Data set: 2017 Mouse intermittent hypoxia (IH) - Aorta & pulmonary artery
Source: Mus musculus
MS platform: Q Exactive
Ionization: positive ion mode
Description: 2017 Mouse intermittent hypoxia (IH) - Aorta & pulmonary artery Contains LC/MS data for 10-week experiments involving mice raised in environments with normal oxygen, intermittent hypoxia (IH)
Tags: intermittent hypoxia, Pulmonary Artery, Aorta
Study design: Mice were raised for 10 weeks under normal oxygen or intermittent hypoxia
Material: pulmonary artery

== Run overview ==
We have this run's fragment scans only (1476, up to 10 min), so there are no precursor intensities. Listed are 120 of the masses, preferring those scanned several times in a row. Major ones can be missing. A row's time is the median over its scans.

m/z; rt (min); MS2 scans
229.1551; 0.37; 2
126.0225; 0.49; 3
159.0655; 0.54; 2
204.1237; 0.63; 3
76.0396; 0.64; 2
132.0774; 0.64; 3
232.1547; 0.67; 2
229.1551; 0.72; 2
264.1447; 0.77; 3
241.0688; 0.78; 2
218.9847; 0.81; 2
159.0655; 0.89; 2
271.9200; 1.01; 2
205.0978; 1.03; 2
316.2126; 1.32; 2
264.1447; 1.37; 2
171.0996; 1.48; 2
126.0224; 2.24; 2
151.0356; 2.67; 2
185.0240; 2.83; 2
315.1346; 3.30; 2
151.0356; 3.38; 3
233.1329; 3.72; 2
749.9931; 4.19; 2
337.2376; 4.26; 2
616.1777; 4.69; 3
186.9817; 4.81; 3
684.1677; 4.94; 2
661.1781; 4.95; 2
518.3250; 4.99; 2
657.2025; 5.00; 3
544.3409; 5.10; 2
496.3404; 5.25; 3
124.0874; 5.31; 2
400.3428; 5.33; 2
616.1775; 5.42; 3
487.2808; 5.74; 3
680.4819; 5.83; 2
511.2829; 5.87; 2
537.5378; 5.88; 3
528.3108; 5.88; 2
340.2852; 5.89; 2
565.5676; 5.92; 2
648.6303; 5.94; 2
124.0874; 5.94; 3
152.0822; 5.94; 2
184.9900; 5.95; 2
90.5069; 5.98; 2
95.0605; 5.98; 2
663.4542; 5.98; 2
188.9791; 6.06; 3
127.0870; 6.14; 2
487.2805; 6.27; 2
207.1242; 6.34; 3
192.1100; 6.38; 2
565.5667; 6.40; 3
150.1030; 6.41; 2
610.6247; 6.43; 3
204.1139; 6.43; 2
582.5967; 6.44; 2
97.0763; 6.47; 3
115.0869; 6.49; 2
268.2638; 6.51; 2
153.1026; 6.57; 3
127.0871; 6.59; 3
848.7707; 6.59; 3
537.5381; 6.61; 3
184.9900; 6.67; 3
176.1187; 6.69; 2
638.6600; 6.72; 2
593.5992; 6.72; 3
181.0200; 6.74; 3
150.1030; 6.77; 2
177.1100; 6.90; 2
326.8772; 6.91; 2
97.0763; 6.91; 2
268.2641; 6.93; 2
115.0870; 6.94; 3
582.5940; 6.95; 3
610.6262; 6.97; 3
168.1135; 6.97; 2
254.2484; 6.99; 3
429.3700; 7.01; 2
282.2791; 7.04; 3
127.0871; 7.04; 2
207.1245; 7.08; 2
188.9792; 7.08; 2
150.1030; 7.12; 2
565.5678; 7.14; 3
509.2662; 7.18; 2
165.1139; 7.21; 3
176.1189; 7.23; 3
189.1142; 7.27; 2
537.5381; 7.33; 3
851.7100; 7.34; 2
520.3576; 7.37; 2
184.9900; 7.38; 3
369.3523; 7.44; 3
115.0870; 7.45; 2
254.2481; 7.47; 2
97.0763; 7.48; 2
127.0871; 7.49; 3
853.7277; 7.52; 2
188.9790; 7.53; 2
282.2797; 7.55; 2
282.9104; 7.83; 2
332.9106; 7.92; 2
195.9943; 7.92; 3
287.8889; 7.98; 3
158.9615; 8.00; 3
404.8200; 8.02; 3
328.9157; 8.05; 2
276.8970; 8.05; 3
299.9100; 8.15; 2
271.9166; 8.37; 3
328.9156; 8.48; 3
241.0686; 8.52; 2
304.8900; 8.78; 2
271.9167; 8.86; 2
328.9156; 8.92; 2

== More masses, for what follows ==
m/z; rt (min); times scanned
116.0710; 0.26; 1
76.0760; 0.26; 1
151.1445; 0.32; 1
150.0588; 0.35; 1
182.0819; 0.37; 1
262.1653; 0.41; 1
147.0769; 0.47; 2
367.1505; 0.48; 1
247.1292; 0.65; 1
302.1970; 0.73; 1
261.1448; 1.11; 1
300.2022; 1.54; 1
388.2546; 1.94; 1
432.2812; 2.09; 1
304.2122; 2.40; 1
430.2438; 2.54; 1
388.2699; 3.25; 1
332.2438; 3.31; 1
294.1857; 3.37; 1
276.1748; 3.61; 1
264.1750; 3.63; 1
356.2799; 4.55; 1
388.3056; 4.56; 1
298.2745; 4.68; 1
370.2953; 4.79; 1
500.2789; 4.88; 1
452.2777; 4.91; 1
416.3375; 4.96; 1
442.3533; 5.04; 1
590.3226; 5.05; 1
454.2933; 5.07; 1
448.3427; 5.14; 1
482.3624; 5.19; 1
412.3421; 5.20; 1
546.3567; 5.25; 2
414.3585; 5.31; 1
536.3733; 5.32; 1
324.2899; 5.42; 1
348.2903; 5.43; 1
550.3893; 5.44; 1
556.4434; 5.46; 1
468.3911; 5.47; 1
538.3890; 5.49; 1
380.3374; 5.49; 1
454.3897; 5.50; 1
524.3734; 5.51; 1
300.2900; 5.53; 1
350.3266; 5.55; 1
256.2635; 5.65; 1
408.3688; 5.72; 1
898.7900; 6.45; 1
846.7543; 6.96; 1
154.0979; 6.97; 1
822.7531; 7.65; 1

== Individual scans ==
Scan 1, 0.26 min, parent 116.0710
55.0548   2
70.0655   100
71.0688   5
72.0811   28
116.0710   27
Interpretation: Tentatively Proline, O=C(O)C1CCCN1 (C5H9NO2, [M+H]+). Class: Carboxylic acids and derivatives.
Annotated peaks:
- m/z 70.0655 C4H8N+ (loss of CH2O2)
- m/z 72.0811 C4H10N+ (loss of CO2)
- m/z 116.0710 C5H10NO2+ (precursor)
Ranked candidates for C5H9NO2 [M+H]+:
- Proline, O=C(O)C1CCCN1 0.66
- 2-imino-3-methylbutanoic acid, CC(C)C(=N)C(=O)O 0.04
- 2-(prop-1-enylamino)acetic acid, CC=CNCC(=O)O 0.03
- not listed 0.27

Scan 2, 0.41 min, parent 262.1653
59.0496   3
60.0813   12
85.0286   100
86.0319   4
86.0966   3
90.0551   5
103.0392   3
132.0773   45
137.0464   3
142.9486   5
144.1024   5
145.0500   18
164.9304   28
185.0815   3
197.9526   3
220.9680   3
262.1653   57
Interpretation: acylcarnitine; CAR 5:0;O; C12H23NO5; [M+H]+.
Annotated peaks:
- m/z 60.0813 C3H10N+
- m/z 85.0286 C4H5O2+
- m/z 90.0551 C3H8NO2+
- m/z 144.1024 C7H14NO2+
- m/z 145.0500 C6H9O4+
- m/z 262.1653 C12H24NO5+ (precursor)

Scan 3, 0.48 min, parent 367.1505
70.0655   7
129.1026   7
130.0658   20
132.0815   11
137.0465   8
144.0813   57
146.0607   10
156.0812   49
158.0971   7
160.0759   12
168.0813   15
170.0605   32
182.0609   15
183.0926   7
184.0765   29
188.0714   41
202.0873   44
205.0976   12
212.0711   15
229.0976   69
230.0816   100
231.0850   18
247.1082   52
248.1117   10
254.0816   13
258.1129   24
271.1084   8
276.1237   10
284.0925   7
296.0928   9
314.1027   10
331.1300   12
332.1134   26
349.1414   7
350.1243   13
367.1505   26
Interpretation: [M+H]+ of C17H22N2O7; probably 1-beta-D-Glucopyranosyl-L-tryptophan, NC(Cc1cn(C2OC(CO)C(O)C(O)C2O)c2ccccc12)C(=O)O or a near isomer.
Annotated peaks:
- m/z 70.0655 C4H8N+
- m/z 129.1026 C6H13N2O+
- m/z 130.0658 C9H8N+
- m/z 132.0815 C9H10N+
- m/z 144.0813 C10H10N+
- m/z 146.0607 C9H8NO+
- m/z 156.0812 C11H10N+
- m/z 158.0971 C11H12N+
- m/z 160.0759 C10H10NO+
- m/z 168.0813 C12H10N+
- m/z 170.0605 C11H8NO+
- m/z 182.0609 C12H8NO+
- m/z 183.0926 C12H11N2+
- m/z 184.0765 C12H10NO+
- m/z 188.0714 C11H10NO2+
- m/z 202.0873 C12H12NO2+
- m/z 205.0976 C11H13N2O2+
- m/z 229.0976 C13H13N2O2+
- m/z 230.0816 C13H12NO3+
- m/z 247.1082 C13H15N2O3+
- m/z 254.0816 C15H12NO3+
- m/z 258.1129 C15H16NO3+
- m/z 271.1084 C15H15N2O3+
- m/z 276.1237 C15H18NO4+ (loss of C2H5NO3)
- m/z 284.0925 C16H14NO4+
- m/z 296.0928 C17H14NO4+
- m/z 314.1027 C17H16NO5+ (loss of 2 H2O + NH3)
- m/z 331.1300 C17H19N2O5+ (loss of 2 H2O)
- m/z 332.1134 C17H18NO6+ (loss of H2O + NH3)
- m/z 349.1414 C17H21N2O6+ (loss of H2O)
- m/z 350.1243 C17H20NO7+ (loss of NH3)
- m/z 367.1505 C17H23N2O7+ (precursor)

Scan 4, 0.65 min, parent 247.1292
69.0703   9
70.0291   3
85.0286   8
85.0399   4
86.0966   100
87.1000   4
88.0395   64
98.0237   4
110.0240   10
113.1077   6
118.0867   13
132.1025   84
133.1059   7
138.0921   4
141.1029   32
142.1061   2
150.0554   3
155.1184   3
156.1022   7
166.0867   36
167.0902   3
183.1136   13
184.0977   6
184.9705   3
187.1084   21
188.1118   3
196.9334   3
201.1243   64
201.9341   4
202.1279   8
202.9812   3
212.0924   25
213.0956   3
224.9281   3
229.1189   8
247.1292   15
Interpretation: C10H18N2O5, seen as [M+H]+. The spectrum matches aspartylleucine, CC(C)CC(NC(=O)C(N)CC(=O)O)C(=O)O (MSI level 2). No standard was run, so an isomer is possible.
Annotated peaks:
- m/z 69.0703 C5H9+
- m/z 70.0291 C3H4NO+
- m/z 85.0399 C3H5N2O+
- m/z 86.0966 C5H12N+
- m/z 88.0395 C3H6NO2+
- m/z 98.0237 C4H4NO2+
- m/z 110.0240 C5H4NO2+
- m/z 113.1077 C6H13N2+
- m/z 132.1025 C6H14NO2+
- m/z 141.1029 C7H13N2O+
- m/z 155.1184 C8H15N2O+ (loss of C2H4O4)
- m/z 156.1022 C8H14NO2+ (loss of C2H5NO3)
- m/z 166.0867 C9H12NO2+
- m/z 183.1136 C9H15N2O2+ (loss of CH2O2 + H2O)
- m/z 184.0977 C9H14NO3+ (loss of CH5NO2)
- m/z 187.1084 C8H15N2O3+ (loss of C2H4O2)
- m/z 201.1243 C9H17N2O3+ (loss of CH2O2)
- m/z 212.0924 C10H14NO4+ (loss of H2O + NH3)
- m/z 229.1189 C10H17N2O4+ (loss of H2O)
- m/z 247.1292 C10H19N2O5+ (precursor)

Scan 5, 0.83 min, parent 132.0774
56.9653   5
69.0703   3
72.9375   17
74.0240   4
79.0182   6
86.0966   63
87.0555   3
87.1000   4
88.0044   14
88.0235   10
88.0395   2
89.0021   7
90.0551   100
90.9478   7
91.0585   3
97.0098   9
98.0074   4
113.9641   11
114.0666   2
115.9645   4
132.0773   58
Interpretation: Likely Creatine, CN(CC(=O)O)C(=N)N (C4H9N3O2, [M+H]+).

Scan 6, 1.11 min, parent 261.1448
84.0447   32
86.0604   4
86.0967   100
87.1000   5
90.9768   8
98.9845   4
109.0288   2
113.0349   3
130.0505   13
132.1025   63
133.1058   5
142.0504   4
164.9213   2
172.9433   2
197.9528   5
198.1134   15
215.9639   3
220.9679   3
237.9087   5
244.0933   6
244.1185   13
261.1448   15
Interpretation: gamma-Glutamylleucine, C11H20N2O5, [M+H]+, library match (level 2). SMILES CC(C)CC(NC(=O)CCC(N)C(=O)O)C(=O)O Isomers are not excluded.
Annotated peaks:
- m/z 84.0447 C4H6NO+
- m/z 86.0604 C4H8NO+
- m/z 86.0967 C5H12N+
- m/z 130.0505 C5H8NO3+
- m/z 132.1025 C6H14NO2+
- m/z 142.0504 C6H8NO3+
- m/z 198.1134 C10H16NO3+ (loss of CH5NO2)
- m/z 244.1185 C11H18NO5+ (loss of NH3)
- m/z 261.1448 C11H21N2O5+ (precursor)

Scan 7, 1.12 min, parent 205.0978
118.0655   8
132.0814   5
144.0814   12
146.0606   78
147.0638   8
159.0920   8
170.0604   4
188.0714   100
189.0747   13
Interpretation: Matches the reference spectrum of Tryptophan. Formula C11H12N2O2, ion [M+H]+, structure NC(Cc1c[nH]c2ccccc12)C(=O)O. The isomer O=C(O)CNCc1c[nH]c2ccccc12 fits about as well.
Annotated peaks:
- m/z 118.0655 C8H8N+ (loss of C3H5NO2)
- m/z 132.0814 C9H10N+ (loss of C2H3NO2)
- m/z 144.0814 C10H10N+ (loss of CH3NO2)
- m/z 146.0606 C9H8NO+ (loss of C2H5NO)
- m/z 159.0920 C10H11N2+ (loss of CH2O2)
- m/z 170.0604 C11H8NO+ (loss of H2O + NH3)
- m/z 188.0714 C11H10NO2+ (loss of NH3)

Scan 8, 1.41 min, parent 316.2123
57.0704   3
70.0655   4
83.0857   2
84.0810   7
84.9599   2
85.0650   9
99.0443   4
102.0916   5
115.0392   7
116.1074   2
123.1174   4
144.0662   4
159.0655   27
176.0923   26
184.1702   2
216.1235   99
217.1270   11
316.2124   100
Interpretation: Tentatively COC(=O)CCC(=O)OCCN1C(C)(C)CC(O)CC1(C)C (C16H29NO5, [M+H]+).
Annotated peaks:
- m/z 70.0655 C4H8N+
- m/z 84.0810 C5H10N+
- m/z 85.0650 C5H9O+
- m/z 99.0443 C5H7O2+
- m/z 102.0916 C5H12NO+
- m/z 115.0392 C5H7O3+
- m/z 123.1174 C9H15+
- m/z 159.0655 C7H11O4+
- m/z 176.0923 C7H14NO4+
- m/z 216.1235 C10H18NO4+
- m/z 316.2124 C16H30NO5+ (precursor)
Ranked candidates for C16H29NO5 [M+H]+:
- COC(=O)CCC(=O)OCCN1C(C)(C)CC(O)CC1(C)C 0.65
- C=C(CC(=O)OC)OOCCN1C(C)(C)CC(O)CC1(C)C 0.06
- COC(=O)CCC(=O)OCCN1C(C)(C)CCC(O)C1(C)C 0.03
- not listed 0.26

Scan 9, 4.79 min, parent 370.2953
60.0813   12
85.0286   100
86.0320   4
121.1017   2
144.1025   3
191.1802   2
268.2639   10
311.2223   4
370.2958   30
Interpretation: Fragments are those of a acylcarnitine. Mass fits CAR 14:1, C21H39NO4, as [M+H]+.
Annotated peaks:
- m/z 60.0813 C3H10N+
- m/z 85.0286 C4H5O2+
- m/z 268.2639 C17H34NO+
- m/z 370.2958 C21H40NO4+ (precursor)

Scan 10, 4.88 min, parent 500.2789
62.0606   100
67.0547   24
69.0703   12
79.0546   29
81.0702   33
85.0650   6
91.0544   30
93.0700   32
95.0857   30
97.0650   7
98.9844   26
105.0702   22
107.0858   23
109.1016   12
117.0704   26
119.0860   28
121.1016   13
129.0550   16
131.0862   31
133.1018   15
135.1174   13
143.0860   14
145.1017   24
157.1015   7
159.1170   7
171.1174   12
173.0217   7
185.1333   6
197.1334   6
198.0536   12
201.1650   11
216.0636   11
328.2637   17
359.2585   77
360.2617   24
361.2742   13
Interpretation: lysophosphatidylethanolamine; LPE 20:5; C25H42NO7P; [M+H]+.
Annotated peaks:
- m/z 62.0606 C2H8NO+
- m/z 67.0547 C5H7+
- m/z 69.0703 C5H9+
- m/z 79.0546 C6H7+
- m/z 81.0702 C6H9+
- m/z 85.0650 C5H9O+
- m/z 91.0544 C7H7+
- m/z 93.0700 C7H9+
- m/z 95.0857 C7H11+
- m/z 97.0650 C6H9O+
- m/z 98.9844 H4O4P+
- m/z 105.0702 C8H9+
- m/z 107.0858 C8H11+
- m/z 109.1016 C8H13+
- m/z 117.0704 C9H9+
- m/z 119.0860 C9H11+
- m/z 121.1016 C9H13+
- m/z 129.0550 C6H9O3+
- m/z 131.0862 C10H11+
- m/z 133.1018 C10H13+
- m/z 135.1174 C10H15+
- m/z 143.0860 C11H11+
- m/z 145.1017 C11H13+
- m/z 157.1015 C12H13+
- m/z 159.1170 C12H15+
- m/z 171.1174 C13H15+
- m/z 173.0217 C3H10O6P+
- m/z 185.1333 C14H17+
- m/z 197.1334 C15H17+
- m/z 198.0536 C5H13NO5P+
- m/z 201.1650 C15H21+
- m/z 216.0636 C5H15NO6P+
- m/z 328.2637 C22H34NO+
- m/z 359.2585 C23H35O3+
- m/z 361.2742 C23H37O3+

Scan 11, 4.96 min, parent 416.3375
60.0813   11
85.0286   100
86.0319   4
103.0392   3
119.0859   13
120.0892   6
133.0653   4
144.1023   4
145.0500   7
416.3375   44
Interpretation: [M+H]+ of CAR 16:0;O, C23H45NO5 (rule-based lipid annotation). Only the carbons, unsaturation and extra oxygens of the chain are known.
Annotated peaks:
- m/z 60.0813 C3H10N+
- m/z 85.0286 C4H5O2+
- m/z 119.0859 C9H11+
- m/z 133.0653 C9H9O+
- m/z 145.0500 C6H9O4+
- m/z 416.3375 C23H46NO5+ (precursor)

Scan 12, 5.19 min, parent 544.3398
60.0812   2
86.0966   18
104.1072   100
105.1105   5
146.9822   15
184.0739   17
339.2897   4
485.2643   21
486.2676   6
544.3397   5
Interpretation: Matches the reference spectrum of LPC 18:1: C26H52NO7P, ion [M+Na]+. Double-bond position and branching are not determined.
Annotated peaks:
- m/z 86.0966 C5H12N+
- m/z 104.1072 C5H14NO+
- m/z 146.9822 C2H5NaO4P+
- m/z 339.2897 C21H39O3+
- m/z 485.2643 C23H43NaO7P+ (loss of C3H9N)
- m/z 544.3397 C26H52NNaO7P+ (precursor)

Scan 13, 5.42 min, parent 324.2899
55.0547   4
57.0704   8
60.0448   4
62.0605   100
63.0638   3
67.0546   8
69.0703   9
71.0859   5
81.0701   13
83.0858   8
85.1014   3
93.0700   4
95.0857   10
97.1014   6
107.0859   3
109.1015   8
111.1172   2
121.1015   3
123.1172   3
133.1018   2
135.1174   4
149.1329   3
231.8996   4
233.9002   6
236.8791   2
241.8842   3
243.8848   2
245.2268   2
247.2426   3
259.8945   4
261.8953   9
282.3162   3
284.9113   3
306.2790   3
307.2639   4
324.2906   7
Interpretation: Lipid: NAE 18:2 (C20H37NO2, [M+H]+). Double-bond position and branching are not determined.
Annotated peaks:
- m/z 55.0547 C4H7+
- m/z 57.0704 C4H9+
- m/z 62.0605 C2H8NO+
- m/z 67.0546 C5H7+
- m/z 69.0703 C5H9+
- m/z 71.0859 C5H11+
- m/z 81.0701 C6H9+
- m/z 83.0858 C6H11+
- m/z 95.0857 C7H11+
- m/z 97.1014 C7H13+
- m/z 109.1015 C8H13+
- m/z 135.1174 C10H15+
- m/z 324.2906 C20H38NO2+ (precursor)

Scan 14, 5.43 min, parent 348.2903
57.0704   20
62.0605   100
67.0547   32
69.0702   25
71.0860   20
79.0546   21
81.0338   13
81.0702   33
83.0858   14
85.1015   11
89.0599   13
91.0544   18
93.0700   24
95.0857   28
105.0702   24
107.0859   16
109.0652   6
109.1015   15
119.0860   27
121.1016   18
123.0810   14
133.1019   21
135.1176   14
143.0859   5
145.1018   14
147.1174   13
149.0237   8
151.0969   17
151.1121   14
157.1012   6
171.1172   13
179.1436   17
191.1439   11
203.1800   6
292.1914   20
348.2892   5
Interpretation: [M+H]+ of NAE 20:4, C22H37NO2 (rule-based lipid annotation). Double-bond position and branching are not determined.
Annotated peaks:
- m/z 57.0704 C4H9+
- m/z 62.0605 C2H8NO+
- m/z 67.0547 C5H7+
- m/z 69.0702 C5H9+
- m/z 71.0860 C5H11+
- m/z 79.0546 C6H7+
- m/z 81.0338 C5H5O+
- m/z 81.0702 C6H9+
- m/z 83.0858 C6H11+
- m/z 85.1015 C6H13+
- m/z 91.0544 C7H7+
- m/z 93.0700 C7H9+
- m/z 95.0857 C7H11+
- m/z 105.0702 C8H9+
- m/z 107.0859 C8H11+
- m/z 109.0652 C7H9O+
- m/z 109.1015 C8H13+
- m/z 119.0860 C9H11+
- m/z 121.1016 C9H13+
- m/z 123.0810 C8H11O+
- m/z 133.1019 C10H13+
- m/z 135.1176 C10H15+
- m/z 143.0859 C11H11+
- m/z 145.1018 C11H13+
- m/z 147.1174 C11H15+
- m/z 151.1121 C10H15O+
- m/z 157.1012 C12H13+
- m/z 171.1172 C13H15+
- m/z 179.1436 C12H19O+
- m/z 191.1439 C13H19O+
- m/z 203.1800 C15H23+
- m/z 348.2892 C22H38NO2+ (precursor)

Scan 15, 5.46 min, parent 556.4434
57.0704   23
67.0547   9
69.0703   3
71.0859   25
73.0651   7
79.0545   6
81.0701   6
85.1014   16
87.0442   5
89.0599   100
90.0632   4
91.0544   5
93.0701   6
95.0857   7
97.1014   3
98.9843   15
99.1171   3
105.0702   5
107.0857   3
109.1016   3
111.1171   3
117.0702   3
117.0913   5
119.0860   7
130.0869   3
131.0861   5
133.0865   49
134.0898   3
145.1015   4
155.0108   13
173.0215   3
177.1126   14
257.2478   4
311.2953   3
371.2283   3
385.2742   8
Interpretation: [M+NH4]+ of C28H58O9; probably Octaethylene glycol monododecyl ether, CCCCCCCCCCCCOCCOCCOCCOCCOCCOCCOCCOCCO or a near isomer. Class: Organooxygen compounds.
Annotated peaks:
- m/z 57.0704 C4H9+
- m/z 67.0547 C5H7+
- m/z 71.0859 C5H11+
- m/z 73.0651 C4H9O+
- m/z 79.0545 C6H7+
- m/z 81.0701 C6H9+
- m/z 85.1014 C6H13+
- m/z 87.0442 C4H7O2+
- m/z 89.0599 C4H9O2+
- m/z 91.0544 C7H7+
- m/z 93.0701 C7H9+
- m/z 95.0857 C7H11+
- m/z 105.0702 C8H9+
- m/z 117.0913 C6H13O2+
- m/z 119.0860 C9H11+
- m/z 131.0861 C10H11+
- m/z 133.0865 C6H13O3+
- m/z 145.1015 C11H13+
- m/z 177.1126 C8H17O4+

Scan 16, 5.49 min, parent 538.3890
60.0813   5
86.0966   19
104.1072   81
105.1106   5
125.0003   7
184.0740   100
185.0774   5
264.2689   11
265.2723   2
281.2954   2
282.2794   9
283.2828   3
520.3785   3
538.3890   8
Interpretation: Level 3: LPC 19:0 | C27H56NO7P | [M+H]+.
Annotated peaks:
- m/z 60.0813 C3H10N+
- m/z 86.0966 C5H12N+
- m/z 104.1072 C5H14NO+
- m/z 125.0003 C2H6O4P+
- m/z 184.0740 C5H15NO4P+
- m/z 264.2689 C18H34N+
- m/z 282.2794 C18H36NO+
- m/z 538.3890 C27H57NO7P+ (precursor)

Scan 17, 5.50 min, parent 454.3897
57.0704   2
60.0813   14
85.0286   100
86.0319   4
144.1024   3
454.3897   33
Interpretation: Fragments are those of a acylcarnitine. Mass fits CAR 20:1, C27H51NO4, as [M+H]+.
Annotated peaks:
- m/z 60.0813 C3H10N+
- m/z 85.0286 C4H5O2+
- m/z 454.3897 C27H52NO4+ (precursor)

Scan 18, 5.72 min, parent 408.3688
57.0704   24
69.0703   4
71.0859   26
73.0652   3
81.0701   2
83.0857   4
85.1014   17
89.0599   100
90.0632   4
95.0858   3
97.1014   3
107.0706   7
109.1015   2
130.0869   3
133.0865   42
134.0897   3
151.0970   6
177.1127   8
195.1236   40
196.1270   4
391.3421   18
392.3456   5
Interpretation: [M+NH4]+ of C22H46O5; a weak lead is 2-[2-[2-(2-tetradecoxyethoxy)ethoxy]ethoxy]ethanol, CCCCCCCCCCCCCCOCCOCCOCCOCCO or something close to it.
Annotated peaks:
- m/z 57.0704 C4H9+
- m/z 69.0703 C5H9+
- m/z 71.0859 C5H11+
- m/z 85.1014 C6H13+
- m/z 107.0706 C4H11O3+
- m/z 151.0970 C6H15O4+
- m/z 195.1236 C8H19O5+
- m/z 391.3421 C22H47O5+ (loss of NH3)

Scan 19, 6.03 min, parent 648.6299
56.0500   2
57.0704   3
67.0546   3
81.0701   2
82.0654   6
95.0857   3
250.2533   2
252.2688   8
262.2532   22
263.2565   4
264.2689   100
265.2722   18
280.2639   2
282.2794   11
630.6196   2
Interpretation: [M+H]+ of Cer 18:1;O2/24:1, C42H81NO3 (rule-based lipid annotation). Double-bond positions are not determined.
Annotated peaks:
- m/z 82.0654 C5H8N+
- m/z 252.2688 C17H34N+
- m/z 262.2532 C18H32N+
- m/z 264.2689 C18H34N+
- m/z 282.2794 C18H36NO+

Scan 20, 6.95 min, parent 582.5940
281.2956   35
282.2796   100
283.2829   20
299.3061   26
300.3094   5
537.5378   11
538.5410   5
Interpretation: [M+NH4]+ of C36H72N2O2; probably N-[2-(hexadecanoylamino)ethyl]octadecanamide, CCCCCCCCCCCCCCCCCC(=O)NCCNC(=O)CCCCCCCCCCCCCCC or a near isomer.
Annotated peaks:
- m/z 281.2956 C18H37N2+
- m/z 282.2796 C18H36NO+
- m/z 299.3061 C18H39N2O+
- m/z 537.5378 C34H69N2O2+ (loss of C2H7N)

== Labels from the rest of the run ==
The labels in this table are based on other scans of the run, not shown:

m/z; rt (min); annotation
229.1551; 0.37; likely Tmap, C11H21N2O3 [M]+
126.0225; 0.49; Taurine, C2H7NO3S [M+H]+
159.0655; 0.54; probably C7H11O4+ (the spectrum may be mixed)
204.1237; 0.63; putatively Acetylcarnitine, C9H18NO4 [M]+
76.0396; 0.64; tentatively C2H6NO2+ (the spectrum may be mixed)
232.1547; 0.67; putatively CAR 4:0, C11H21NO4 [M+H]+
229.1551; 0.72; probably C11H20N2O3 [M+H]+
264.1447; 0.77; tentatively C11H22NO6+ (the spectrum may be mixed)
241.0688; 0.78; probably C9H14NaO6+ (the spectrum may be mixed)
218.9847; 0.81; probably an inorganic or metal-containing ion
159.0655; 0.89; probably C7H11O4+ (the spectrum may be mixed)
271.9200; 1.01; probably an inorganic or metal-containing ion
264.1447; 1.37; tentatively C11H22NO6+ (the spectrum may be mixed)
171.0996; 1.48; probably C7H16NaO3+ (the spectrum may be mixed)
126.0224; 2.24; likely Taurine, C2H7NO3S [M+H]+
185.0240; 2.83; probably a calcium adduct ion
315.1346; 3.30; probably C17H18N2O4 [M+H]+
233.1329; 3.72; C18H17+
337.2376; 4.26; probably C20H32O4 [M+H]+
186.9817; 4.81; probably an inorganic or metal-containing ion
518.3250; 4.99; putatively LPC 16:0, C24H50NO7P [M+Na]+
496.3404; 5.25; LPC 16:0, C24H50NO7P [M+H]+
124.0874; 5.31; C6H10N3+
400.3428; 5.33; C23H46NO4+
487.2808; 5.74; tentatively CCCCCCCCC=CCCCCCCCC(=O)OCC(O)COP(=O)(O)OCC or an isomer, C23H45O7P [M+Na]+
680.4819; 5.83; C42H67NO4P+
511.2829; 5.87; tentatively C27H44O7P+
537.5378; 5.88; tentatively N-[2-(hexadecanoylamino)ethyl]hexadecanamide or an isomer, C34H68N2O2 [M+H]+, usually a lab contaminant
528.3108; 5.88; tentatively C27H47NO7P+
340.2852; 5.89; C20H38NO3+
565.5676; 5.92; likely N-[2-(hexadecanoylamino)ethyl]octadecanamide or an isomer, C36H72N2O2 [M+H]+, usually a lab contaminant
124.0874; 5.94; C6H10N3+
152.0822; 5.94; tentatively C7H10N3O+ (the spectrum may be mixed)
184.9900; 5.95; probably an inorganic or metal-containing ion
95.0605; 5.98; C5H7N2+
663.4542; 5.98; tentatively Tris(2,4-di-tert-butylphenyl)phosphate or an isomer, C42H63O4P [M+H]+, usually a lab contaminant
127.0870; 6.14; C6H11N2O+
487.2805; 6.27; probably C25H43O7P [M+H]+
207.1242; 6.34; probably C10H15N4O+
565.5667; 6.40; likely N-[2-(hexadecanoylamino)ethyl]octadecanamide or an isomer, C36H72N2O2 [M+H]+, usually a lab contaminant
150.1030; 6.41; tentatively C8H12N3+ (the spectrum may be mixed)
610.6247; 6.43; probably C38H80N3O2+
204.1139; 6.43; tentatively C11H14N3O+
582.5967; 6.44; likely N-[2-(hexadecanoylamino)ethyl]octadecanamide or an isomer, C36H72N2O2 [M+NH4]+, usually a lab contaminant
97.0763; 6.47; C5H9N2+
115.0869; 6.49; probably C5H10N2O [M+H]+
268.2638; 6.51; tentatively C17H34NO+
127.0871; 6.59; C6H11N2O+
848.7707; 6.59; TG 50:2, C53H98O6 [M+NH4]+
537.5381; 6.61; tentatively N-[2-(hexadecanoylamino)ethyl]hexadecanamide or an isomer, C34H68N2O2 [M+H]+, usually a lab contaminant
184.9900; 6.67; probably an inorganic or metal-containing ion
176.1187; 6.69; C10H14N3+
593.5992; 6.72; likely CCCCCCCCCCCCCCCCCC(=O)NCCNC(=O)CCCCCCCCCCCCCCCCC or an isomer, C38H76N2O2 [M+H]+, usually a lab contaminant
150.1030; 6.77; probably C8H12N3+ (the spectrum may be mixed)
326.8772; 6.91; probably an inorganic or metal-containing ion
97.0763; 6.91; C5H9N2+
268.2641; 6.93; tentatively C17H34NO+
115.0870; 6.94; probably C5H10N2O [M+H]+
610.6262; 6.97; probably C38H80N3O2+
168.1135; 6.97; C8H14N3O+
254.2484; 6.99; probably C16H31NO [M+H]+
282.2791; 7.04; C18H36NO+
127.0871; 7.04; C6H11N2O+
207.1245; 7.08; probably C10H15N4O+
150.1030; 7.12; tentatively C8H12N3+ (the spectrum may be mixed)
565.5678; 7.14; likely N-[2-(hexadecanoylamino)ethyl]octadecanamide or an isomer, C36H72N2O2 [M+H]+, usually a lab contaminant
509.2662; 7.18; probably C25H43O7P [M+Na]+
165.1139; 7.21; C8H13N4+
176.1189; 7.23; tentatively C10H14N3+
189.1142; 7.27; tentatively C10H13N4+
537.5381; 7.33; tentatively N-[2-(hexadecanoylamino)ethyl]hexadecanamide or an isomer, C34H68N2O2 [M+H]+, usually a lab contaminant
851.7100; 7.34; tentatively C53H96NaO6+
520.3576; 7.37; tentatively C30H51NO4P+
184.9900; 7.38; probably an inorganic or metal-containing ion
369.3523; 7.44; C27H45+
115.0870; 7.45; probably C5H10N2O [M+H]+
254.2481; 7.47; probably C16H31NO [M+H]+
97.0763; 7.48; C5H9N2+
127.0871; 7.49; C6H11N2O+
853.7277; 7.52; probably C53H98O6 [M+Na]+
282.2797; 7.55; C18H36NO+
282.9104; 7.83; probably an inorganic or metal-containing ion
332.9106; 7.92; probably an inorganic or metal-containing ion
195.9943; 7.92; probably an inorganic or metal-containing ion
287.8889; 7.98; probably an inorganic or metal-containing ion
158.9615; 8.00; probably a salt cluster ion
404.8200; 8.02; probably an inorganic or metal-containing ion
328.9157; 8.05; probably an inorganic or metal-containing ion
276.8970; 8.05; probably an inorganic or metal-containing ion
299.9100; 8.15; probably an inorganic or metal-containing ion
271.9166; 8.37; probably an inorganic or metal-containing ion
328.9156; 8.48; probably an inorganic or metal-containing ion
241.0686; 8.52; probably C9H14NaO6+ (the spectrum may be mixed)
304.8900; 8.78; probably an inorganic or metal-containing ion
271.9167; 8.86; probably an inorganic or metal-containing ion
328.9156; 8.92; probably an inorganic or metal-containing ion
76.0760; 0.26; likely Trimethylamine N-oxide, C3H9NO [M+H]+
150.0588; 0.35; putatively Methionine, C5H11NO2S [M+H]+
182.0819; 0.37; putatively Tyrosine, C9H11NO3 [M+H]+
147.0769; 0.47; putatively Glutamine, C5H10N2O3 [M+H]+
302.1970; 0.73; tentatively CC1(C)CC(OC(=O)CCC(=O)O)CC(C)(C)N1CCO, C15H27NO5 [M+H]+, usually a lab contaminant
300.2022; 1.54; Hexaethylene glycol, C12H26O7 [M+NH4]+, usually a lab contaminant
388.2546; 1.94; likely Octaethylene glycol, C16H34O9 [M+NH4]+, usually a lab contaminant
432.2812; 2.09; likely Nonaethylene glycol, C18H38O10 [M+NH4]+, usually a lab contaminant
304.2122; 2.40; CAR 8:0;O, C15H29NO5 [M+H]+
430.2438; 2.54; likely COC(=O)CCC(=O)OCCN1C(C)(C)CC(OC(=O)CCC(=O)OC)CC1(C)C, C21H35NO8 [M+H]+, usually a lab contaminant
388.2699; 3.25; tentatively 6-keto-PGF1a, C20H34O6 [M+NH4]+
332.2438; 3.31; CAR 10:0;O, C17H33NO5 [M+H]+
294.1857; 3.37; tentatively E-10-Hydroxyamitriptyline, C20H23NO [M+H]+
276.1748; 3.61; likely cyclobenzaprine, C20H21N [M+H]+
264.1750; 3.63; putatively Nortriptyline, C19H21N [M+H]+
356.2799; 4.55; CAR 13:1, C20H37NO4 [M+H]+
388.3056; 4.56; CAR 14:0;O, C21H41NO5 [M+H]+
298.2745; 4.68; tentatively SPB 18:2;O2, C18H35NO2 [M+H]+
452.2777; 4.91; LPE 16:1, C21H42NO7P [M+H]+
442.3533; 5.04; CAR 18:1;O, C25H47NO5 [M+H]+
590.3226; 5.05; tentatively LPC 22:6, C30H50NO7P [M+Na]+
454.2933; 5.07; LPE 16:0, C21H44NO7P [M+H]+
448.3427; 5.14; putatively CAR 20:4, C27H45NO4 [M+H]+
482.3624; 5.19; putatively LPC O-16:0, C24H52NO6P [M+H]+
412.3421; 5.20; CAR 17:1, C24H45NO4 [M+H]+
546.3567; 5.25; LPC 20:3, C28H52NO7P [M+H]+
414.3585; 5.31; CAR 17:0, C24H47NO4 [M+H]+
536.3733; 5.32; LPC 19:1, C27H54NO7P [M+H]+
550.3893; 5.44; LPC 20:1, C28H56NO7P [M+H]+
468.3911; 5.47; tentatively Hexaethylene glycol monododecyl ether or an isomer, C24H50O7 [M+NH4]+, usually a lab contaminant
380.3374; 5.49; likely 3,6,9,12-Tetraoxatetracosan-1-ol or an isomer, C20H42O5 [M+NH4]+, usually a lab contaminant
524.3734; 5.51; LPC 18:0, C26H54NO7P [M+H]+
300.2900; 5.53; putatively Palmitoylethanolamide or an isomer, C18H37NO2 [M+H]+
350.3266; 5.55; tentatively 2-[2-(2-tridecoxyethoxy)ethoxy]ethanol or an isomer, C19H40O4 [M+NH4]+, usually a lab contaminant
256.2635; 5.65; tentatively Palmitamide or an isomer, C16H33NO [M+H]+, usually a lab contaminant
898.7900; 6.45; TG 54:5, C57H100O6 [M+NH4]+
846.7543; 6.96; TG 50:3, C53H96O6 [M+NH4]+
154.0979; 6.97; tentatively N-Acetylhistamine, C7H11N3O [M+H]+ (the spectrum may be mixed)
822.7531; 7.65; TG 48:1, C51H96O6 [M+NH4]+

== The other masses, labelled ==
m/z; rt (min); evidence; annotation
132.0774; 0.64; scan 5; likely Creatine, C4H9N3O2 [M+H]+
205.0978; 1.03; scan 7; putatively Tryptophan or an isomer, C11H12N2O2 [M+H]+
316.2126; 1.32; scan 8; tentatively COC(=O)CCC(=O)OCCN1C(C)(C)CC(O)CC1(C)C, C16H29NO5 [M+H]+, usually a lab contaminant
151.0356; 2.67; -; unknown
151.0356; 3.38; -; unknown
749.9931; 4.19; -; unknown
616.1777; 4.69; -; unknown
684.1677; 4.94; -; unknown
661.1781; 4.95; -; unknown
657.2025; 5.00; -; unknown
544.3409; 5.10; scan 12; putatively LPC 18:1, C26H52NO7P [M+Na]+
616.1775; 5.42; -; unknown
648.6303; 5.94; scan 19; Cer 18:1;O2/24:1, C42H81NO3 [M+H]+
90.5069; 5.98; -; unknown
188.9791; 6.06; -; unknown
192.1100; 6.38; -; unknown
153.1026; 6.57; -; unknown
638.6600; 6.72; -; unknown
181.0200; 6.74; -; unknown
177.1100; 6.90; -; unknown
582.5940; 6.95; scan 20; likely N-[2-(hexadecanoylamino)ethyl]octadecanamide or an isomer, C36H72N2O2 [M+NH4]+, usually a lab contaminant
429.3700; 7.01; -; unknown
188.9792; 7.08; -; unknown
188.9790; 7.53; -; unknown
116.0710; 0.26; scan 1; tentatively Proline, C5H9NO2 [M+H]+
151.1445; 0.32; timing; probably [2M+H]+ of the molecule that gives 76.0760 (likely Trimethylamine N-oxide)
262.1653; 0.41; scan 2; CAR 5:0;O, C12H23NO5 [M+H]+
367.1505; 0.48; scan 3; likely 1-beta-D-Glucopyranosyl-L-tryptophan or an isomer, C17H22N2O7 [M+H]+
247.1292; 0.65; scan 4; putatively aspartylleucine or an isomer, C10H18N2O5 [M+H]+
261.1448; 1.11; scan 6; putatively gamma-Glutamylleucine or an isomer, C11H20N2O5 [M+H]+
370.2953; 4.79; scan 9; CAR 14:1, C21H39NO4 [M+H]+
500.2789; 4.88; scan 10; LPE 20:5, C25H42NO7P [M+H]+
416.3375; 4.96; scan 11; CAR 16:0;O, C23H45NO5 [M+H]+
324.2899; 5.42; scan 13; NAE 18:2, C20H37NO2 [M+H]+
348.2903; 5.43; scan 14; NAE 20:4, C22H37NO2 [M+H]+
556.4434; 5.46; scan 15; likely Octaethylene glycol monododecyl ether or an isomer, C28H58O9 [M+NH4]+, usually a lab contaminant
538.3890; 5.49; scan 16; LPC 19:0, C27H56NO7P [M+H]+
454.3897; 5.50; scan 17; CAR 20:1, C27H51NO4 [M+H]+
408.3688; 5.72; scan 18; tentatively 2-[2-[2-(2-tetradecoxyethoxy)ethoxy]ethoxy]ethanol or an isomer, C22H46O5 [M+NH4]+, usually a lab contaminant

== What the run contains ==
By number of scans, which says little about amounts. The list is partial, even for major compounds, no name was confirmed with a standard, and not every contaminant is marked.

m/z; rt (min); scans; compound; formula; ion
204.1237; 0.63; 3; putatively Acetylcarnitine; C9H18NO4; [M]+
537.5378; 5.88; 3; tentatively N-[2-(hexadecanoylamino)ethyl]hexadecanamide or an isomer, usually a lab contaminant; C34H68N2O2; [M+H]+
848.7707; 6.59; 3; TG 50:2; C53H98O6; [M+NH4]+
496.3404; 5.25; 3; LPC 16:0; C24H50NO7P; [M+H]+
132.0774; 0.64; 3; likely Creatine; C4H9N3O2; [M+H]+
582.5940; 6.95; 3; likely N-[2-(hexadecanoylamino)ethyl]octadecanamide or an isomer, usually a lab contaminant; C36H72N2O2; [M+NH4]+
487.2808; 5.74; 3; tentatively CCCCCCCCC=CCCCCCCCC(=O)OCC(O)COP(=O)(O)OCC or an isomer; C23H45O7P; [M+Na]+
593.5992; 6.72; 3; likely CCCCCCCCCCCCCCCCCC(=O)NCCNC(=O)CCCCCCCCCCCCCCCCC or an isomer, usually a lab contaminant; C38H76N2O2; [M+H]+
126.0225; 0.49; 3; Taurine; C2H7NO3S; [M+H]+
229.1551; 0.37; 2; likely Tmap; C11H21N2O3; [M]+
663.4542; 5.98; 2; tentatively Tris(2,4-di-tert-butylphenyl)phosphate or an isomer, usually a lab contaminant; C42H63O4P; [M+H]+
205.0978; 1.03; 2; putatively Tryptophan or an isomer; C11H12N2O2; [M+H]+
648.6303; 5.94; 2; Cer 18:1;O2/24:1; C42H81NO3; [M+H]+
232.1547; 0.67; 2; putatively CAR 4:0; C11H21NO4; [M+H]+
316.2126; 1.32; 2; tentatively COC(=O)CCC(=O)OCCN1C(C)(C)CC(O)CC1(C)C, usually a lab contaminant; C16H29NO5; [M+H]+
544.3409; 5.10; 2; putatively LPC 18:1; C26H52NO7P; [M+Na]+
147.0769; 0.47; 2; putatively Glutamine; C5H10N2O3; [M+H]+
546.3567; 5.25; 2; LPC 20:3; C28H52NO7P; [M+H]+
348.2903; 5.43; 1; NAE 20:4; C22H37NO2; [M+H]+
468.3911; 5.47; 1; tentatively Hexaethylene glycol monododecyl ether or an isomer, usually a lab contaminant; C24H50O7; [M+NH4]+
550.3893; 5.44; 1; LPC 20:1; C28H56NO7P; [M+H]+
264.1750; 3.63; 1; putatively Nortriptyline; C19H21N; [M+H]+
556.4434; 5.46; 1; likely Octaethylene glycol monododecyl ether or an isomer, usually a lab contaminant; C28H58O9; [M+NH4]+
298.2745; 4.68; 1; tentatively SPB 18:2;O2; C18H35NO2; [M+H]+
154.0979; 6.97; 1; tentatively N-Acetylhistamine (the spectrum may be mixed); C7H11N3O; [M+H]+
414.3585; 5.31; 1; CAR 17:0; C24H47NO4; [M+H]+
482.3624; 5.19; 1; putatively LPC O-16:0; C24H52NO6P; [M+H]+
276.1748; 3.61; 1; likely cyclobenzaprine; C20H21N; [M+H]+
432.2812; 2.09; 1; likely Nonaethylene glycol, usually a lab contaminant; C18H38O10; [M+NH4]+
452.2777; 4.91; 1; LPE 16:1; C21H42NO7P; [M+H]+
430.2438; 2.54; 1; likely COC(=O)CCC(=O)OCCN1C(C)(C)CC(OC(=O)CCC(=O)OC)CC1(C)C, usually a lab contaminant; C21H35NO8; [M+H]+
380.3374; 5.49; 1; likely 3,6,9,12-Tetraoxatetracosan-1-ol or an isomer, usually a lab contaminant; C20H42O5; [M+NH4]+
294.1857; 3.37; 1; tentatively E-10-Hydroxyamitriptyline; C20H23NO; [M+H]+
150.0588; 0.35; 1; putatively Methionine; C5H11NO2S; [M+H]+
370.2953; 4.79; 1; CAR 14:1; C21H39NO4; [M+H]+
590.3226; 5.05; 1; tentatively LPC 22:6; C30H50NO7P; [M+Na]+
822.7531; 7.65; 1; TG 48:1; C51H96O6; [M+NH4]+
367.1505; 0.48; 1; likely 1-beta-D-Glucopyranosyl-L-tryptophan or an isomer; C17H22N2O7; [M+H]+
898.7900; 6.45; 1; TG 54:5; C57H100O6; [M+NH4]+
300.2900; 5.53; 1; putatively Palmitoylethanolamide or an isomer; C18H37NO2; [M+H]+
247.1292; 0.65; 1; putatively aspartylleucine or an isomer; C10H18N2O5; [M+H]+
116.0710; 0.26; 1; tentatively Proline; C5H9NO2; [M+H]+
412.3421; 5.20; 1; CAR 17:1; C24H45NO4; [M+H]+
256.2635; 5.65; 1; tentatively Palmitamide or an isomer, usually a lab contaminant; C16H33NO; [M+H]+
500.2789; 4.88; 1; LPE 20:5; C25H42NO7P; [M+H]+
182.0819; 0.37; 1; putatively Tyrosine; C9H11NO3; [M+H]+
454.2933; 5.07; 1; LPE 16:0; C21H44NO7P; [M+H]+
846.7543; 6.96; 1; TG 50:3; C53H96O6; [M+NH4]+
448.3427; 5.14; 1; putatively CAR 20:4; C27H45NO4; [M+H]+
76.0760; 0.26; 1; likely Trimethylamine N-oxide; C3H9NO; [M+H]+
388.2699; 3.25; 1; tentatively 6-keto-PGF1a; C20H34O6; [M+NH4]+
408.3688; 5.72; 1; tentatively 2-[2-[2-(2-tetradecoxyethoxy)ethoxy]ethoxy]ethanol or an isomer, usually a lab contaminant; C22H46O5; [M+NH4]+
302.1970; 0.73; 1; tentatively CC1(C)CC(OC(=O)CCC(=O)O)CC(C)(C)N1CCO, usually a lab contaminant; C15H27NO5; [M+H]+
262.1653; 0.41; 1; CAR 5:0;O; C12H23NO5; [M+H]+
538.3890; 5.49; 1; LPC 19:0; C27H56NO7P; [M+H]+
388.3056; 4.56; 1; CAR 14:0;O; C21H41NO5; [M+H]+
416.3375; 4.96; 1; CAR 16:0;O; C23H45NO5; [M+H]+
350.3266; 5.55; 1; tentatively 2-[2-(2-tridecoxyethoxy)ethoxy]ethanol or an isomer, usually a lab contaminant; C19H40O4; [M+NH4]+
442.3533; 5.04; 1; CAR 18:1;O; C25H47NO5; [M+H]+
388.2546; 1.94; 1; likely Octaethylene glycol, usually a lab contaminant; C16H34O9; [M+NH4]+
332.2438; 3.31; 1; CAR 10:0;O; C17H33NO5; [M+H]+
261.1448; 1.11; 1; putatively gamma-Glutamylleucine or an isomer; C11H20N2O5; [M+H]+
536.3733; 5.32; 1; LPC 19:1; C27H54NO7P; [M+H]+
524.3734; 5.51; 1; LPC 18:0; C26H54NO7P; [M+H]+
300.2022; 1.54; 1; Hexaethylene glycol, usually a lab contaminant; C12H26O7; [M+NH4]+
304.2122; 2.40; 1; CAR 8:0;O; C15H29NO5; [M+H]+
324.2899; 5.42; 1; NAE 18:2; C20H37NO2; [M+H]+
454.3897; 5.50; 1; CAR 20:1; C27H51NO4; [M+H]+
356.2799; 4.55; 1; CAR 13:1; C20H37NO4; [M+H]+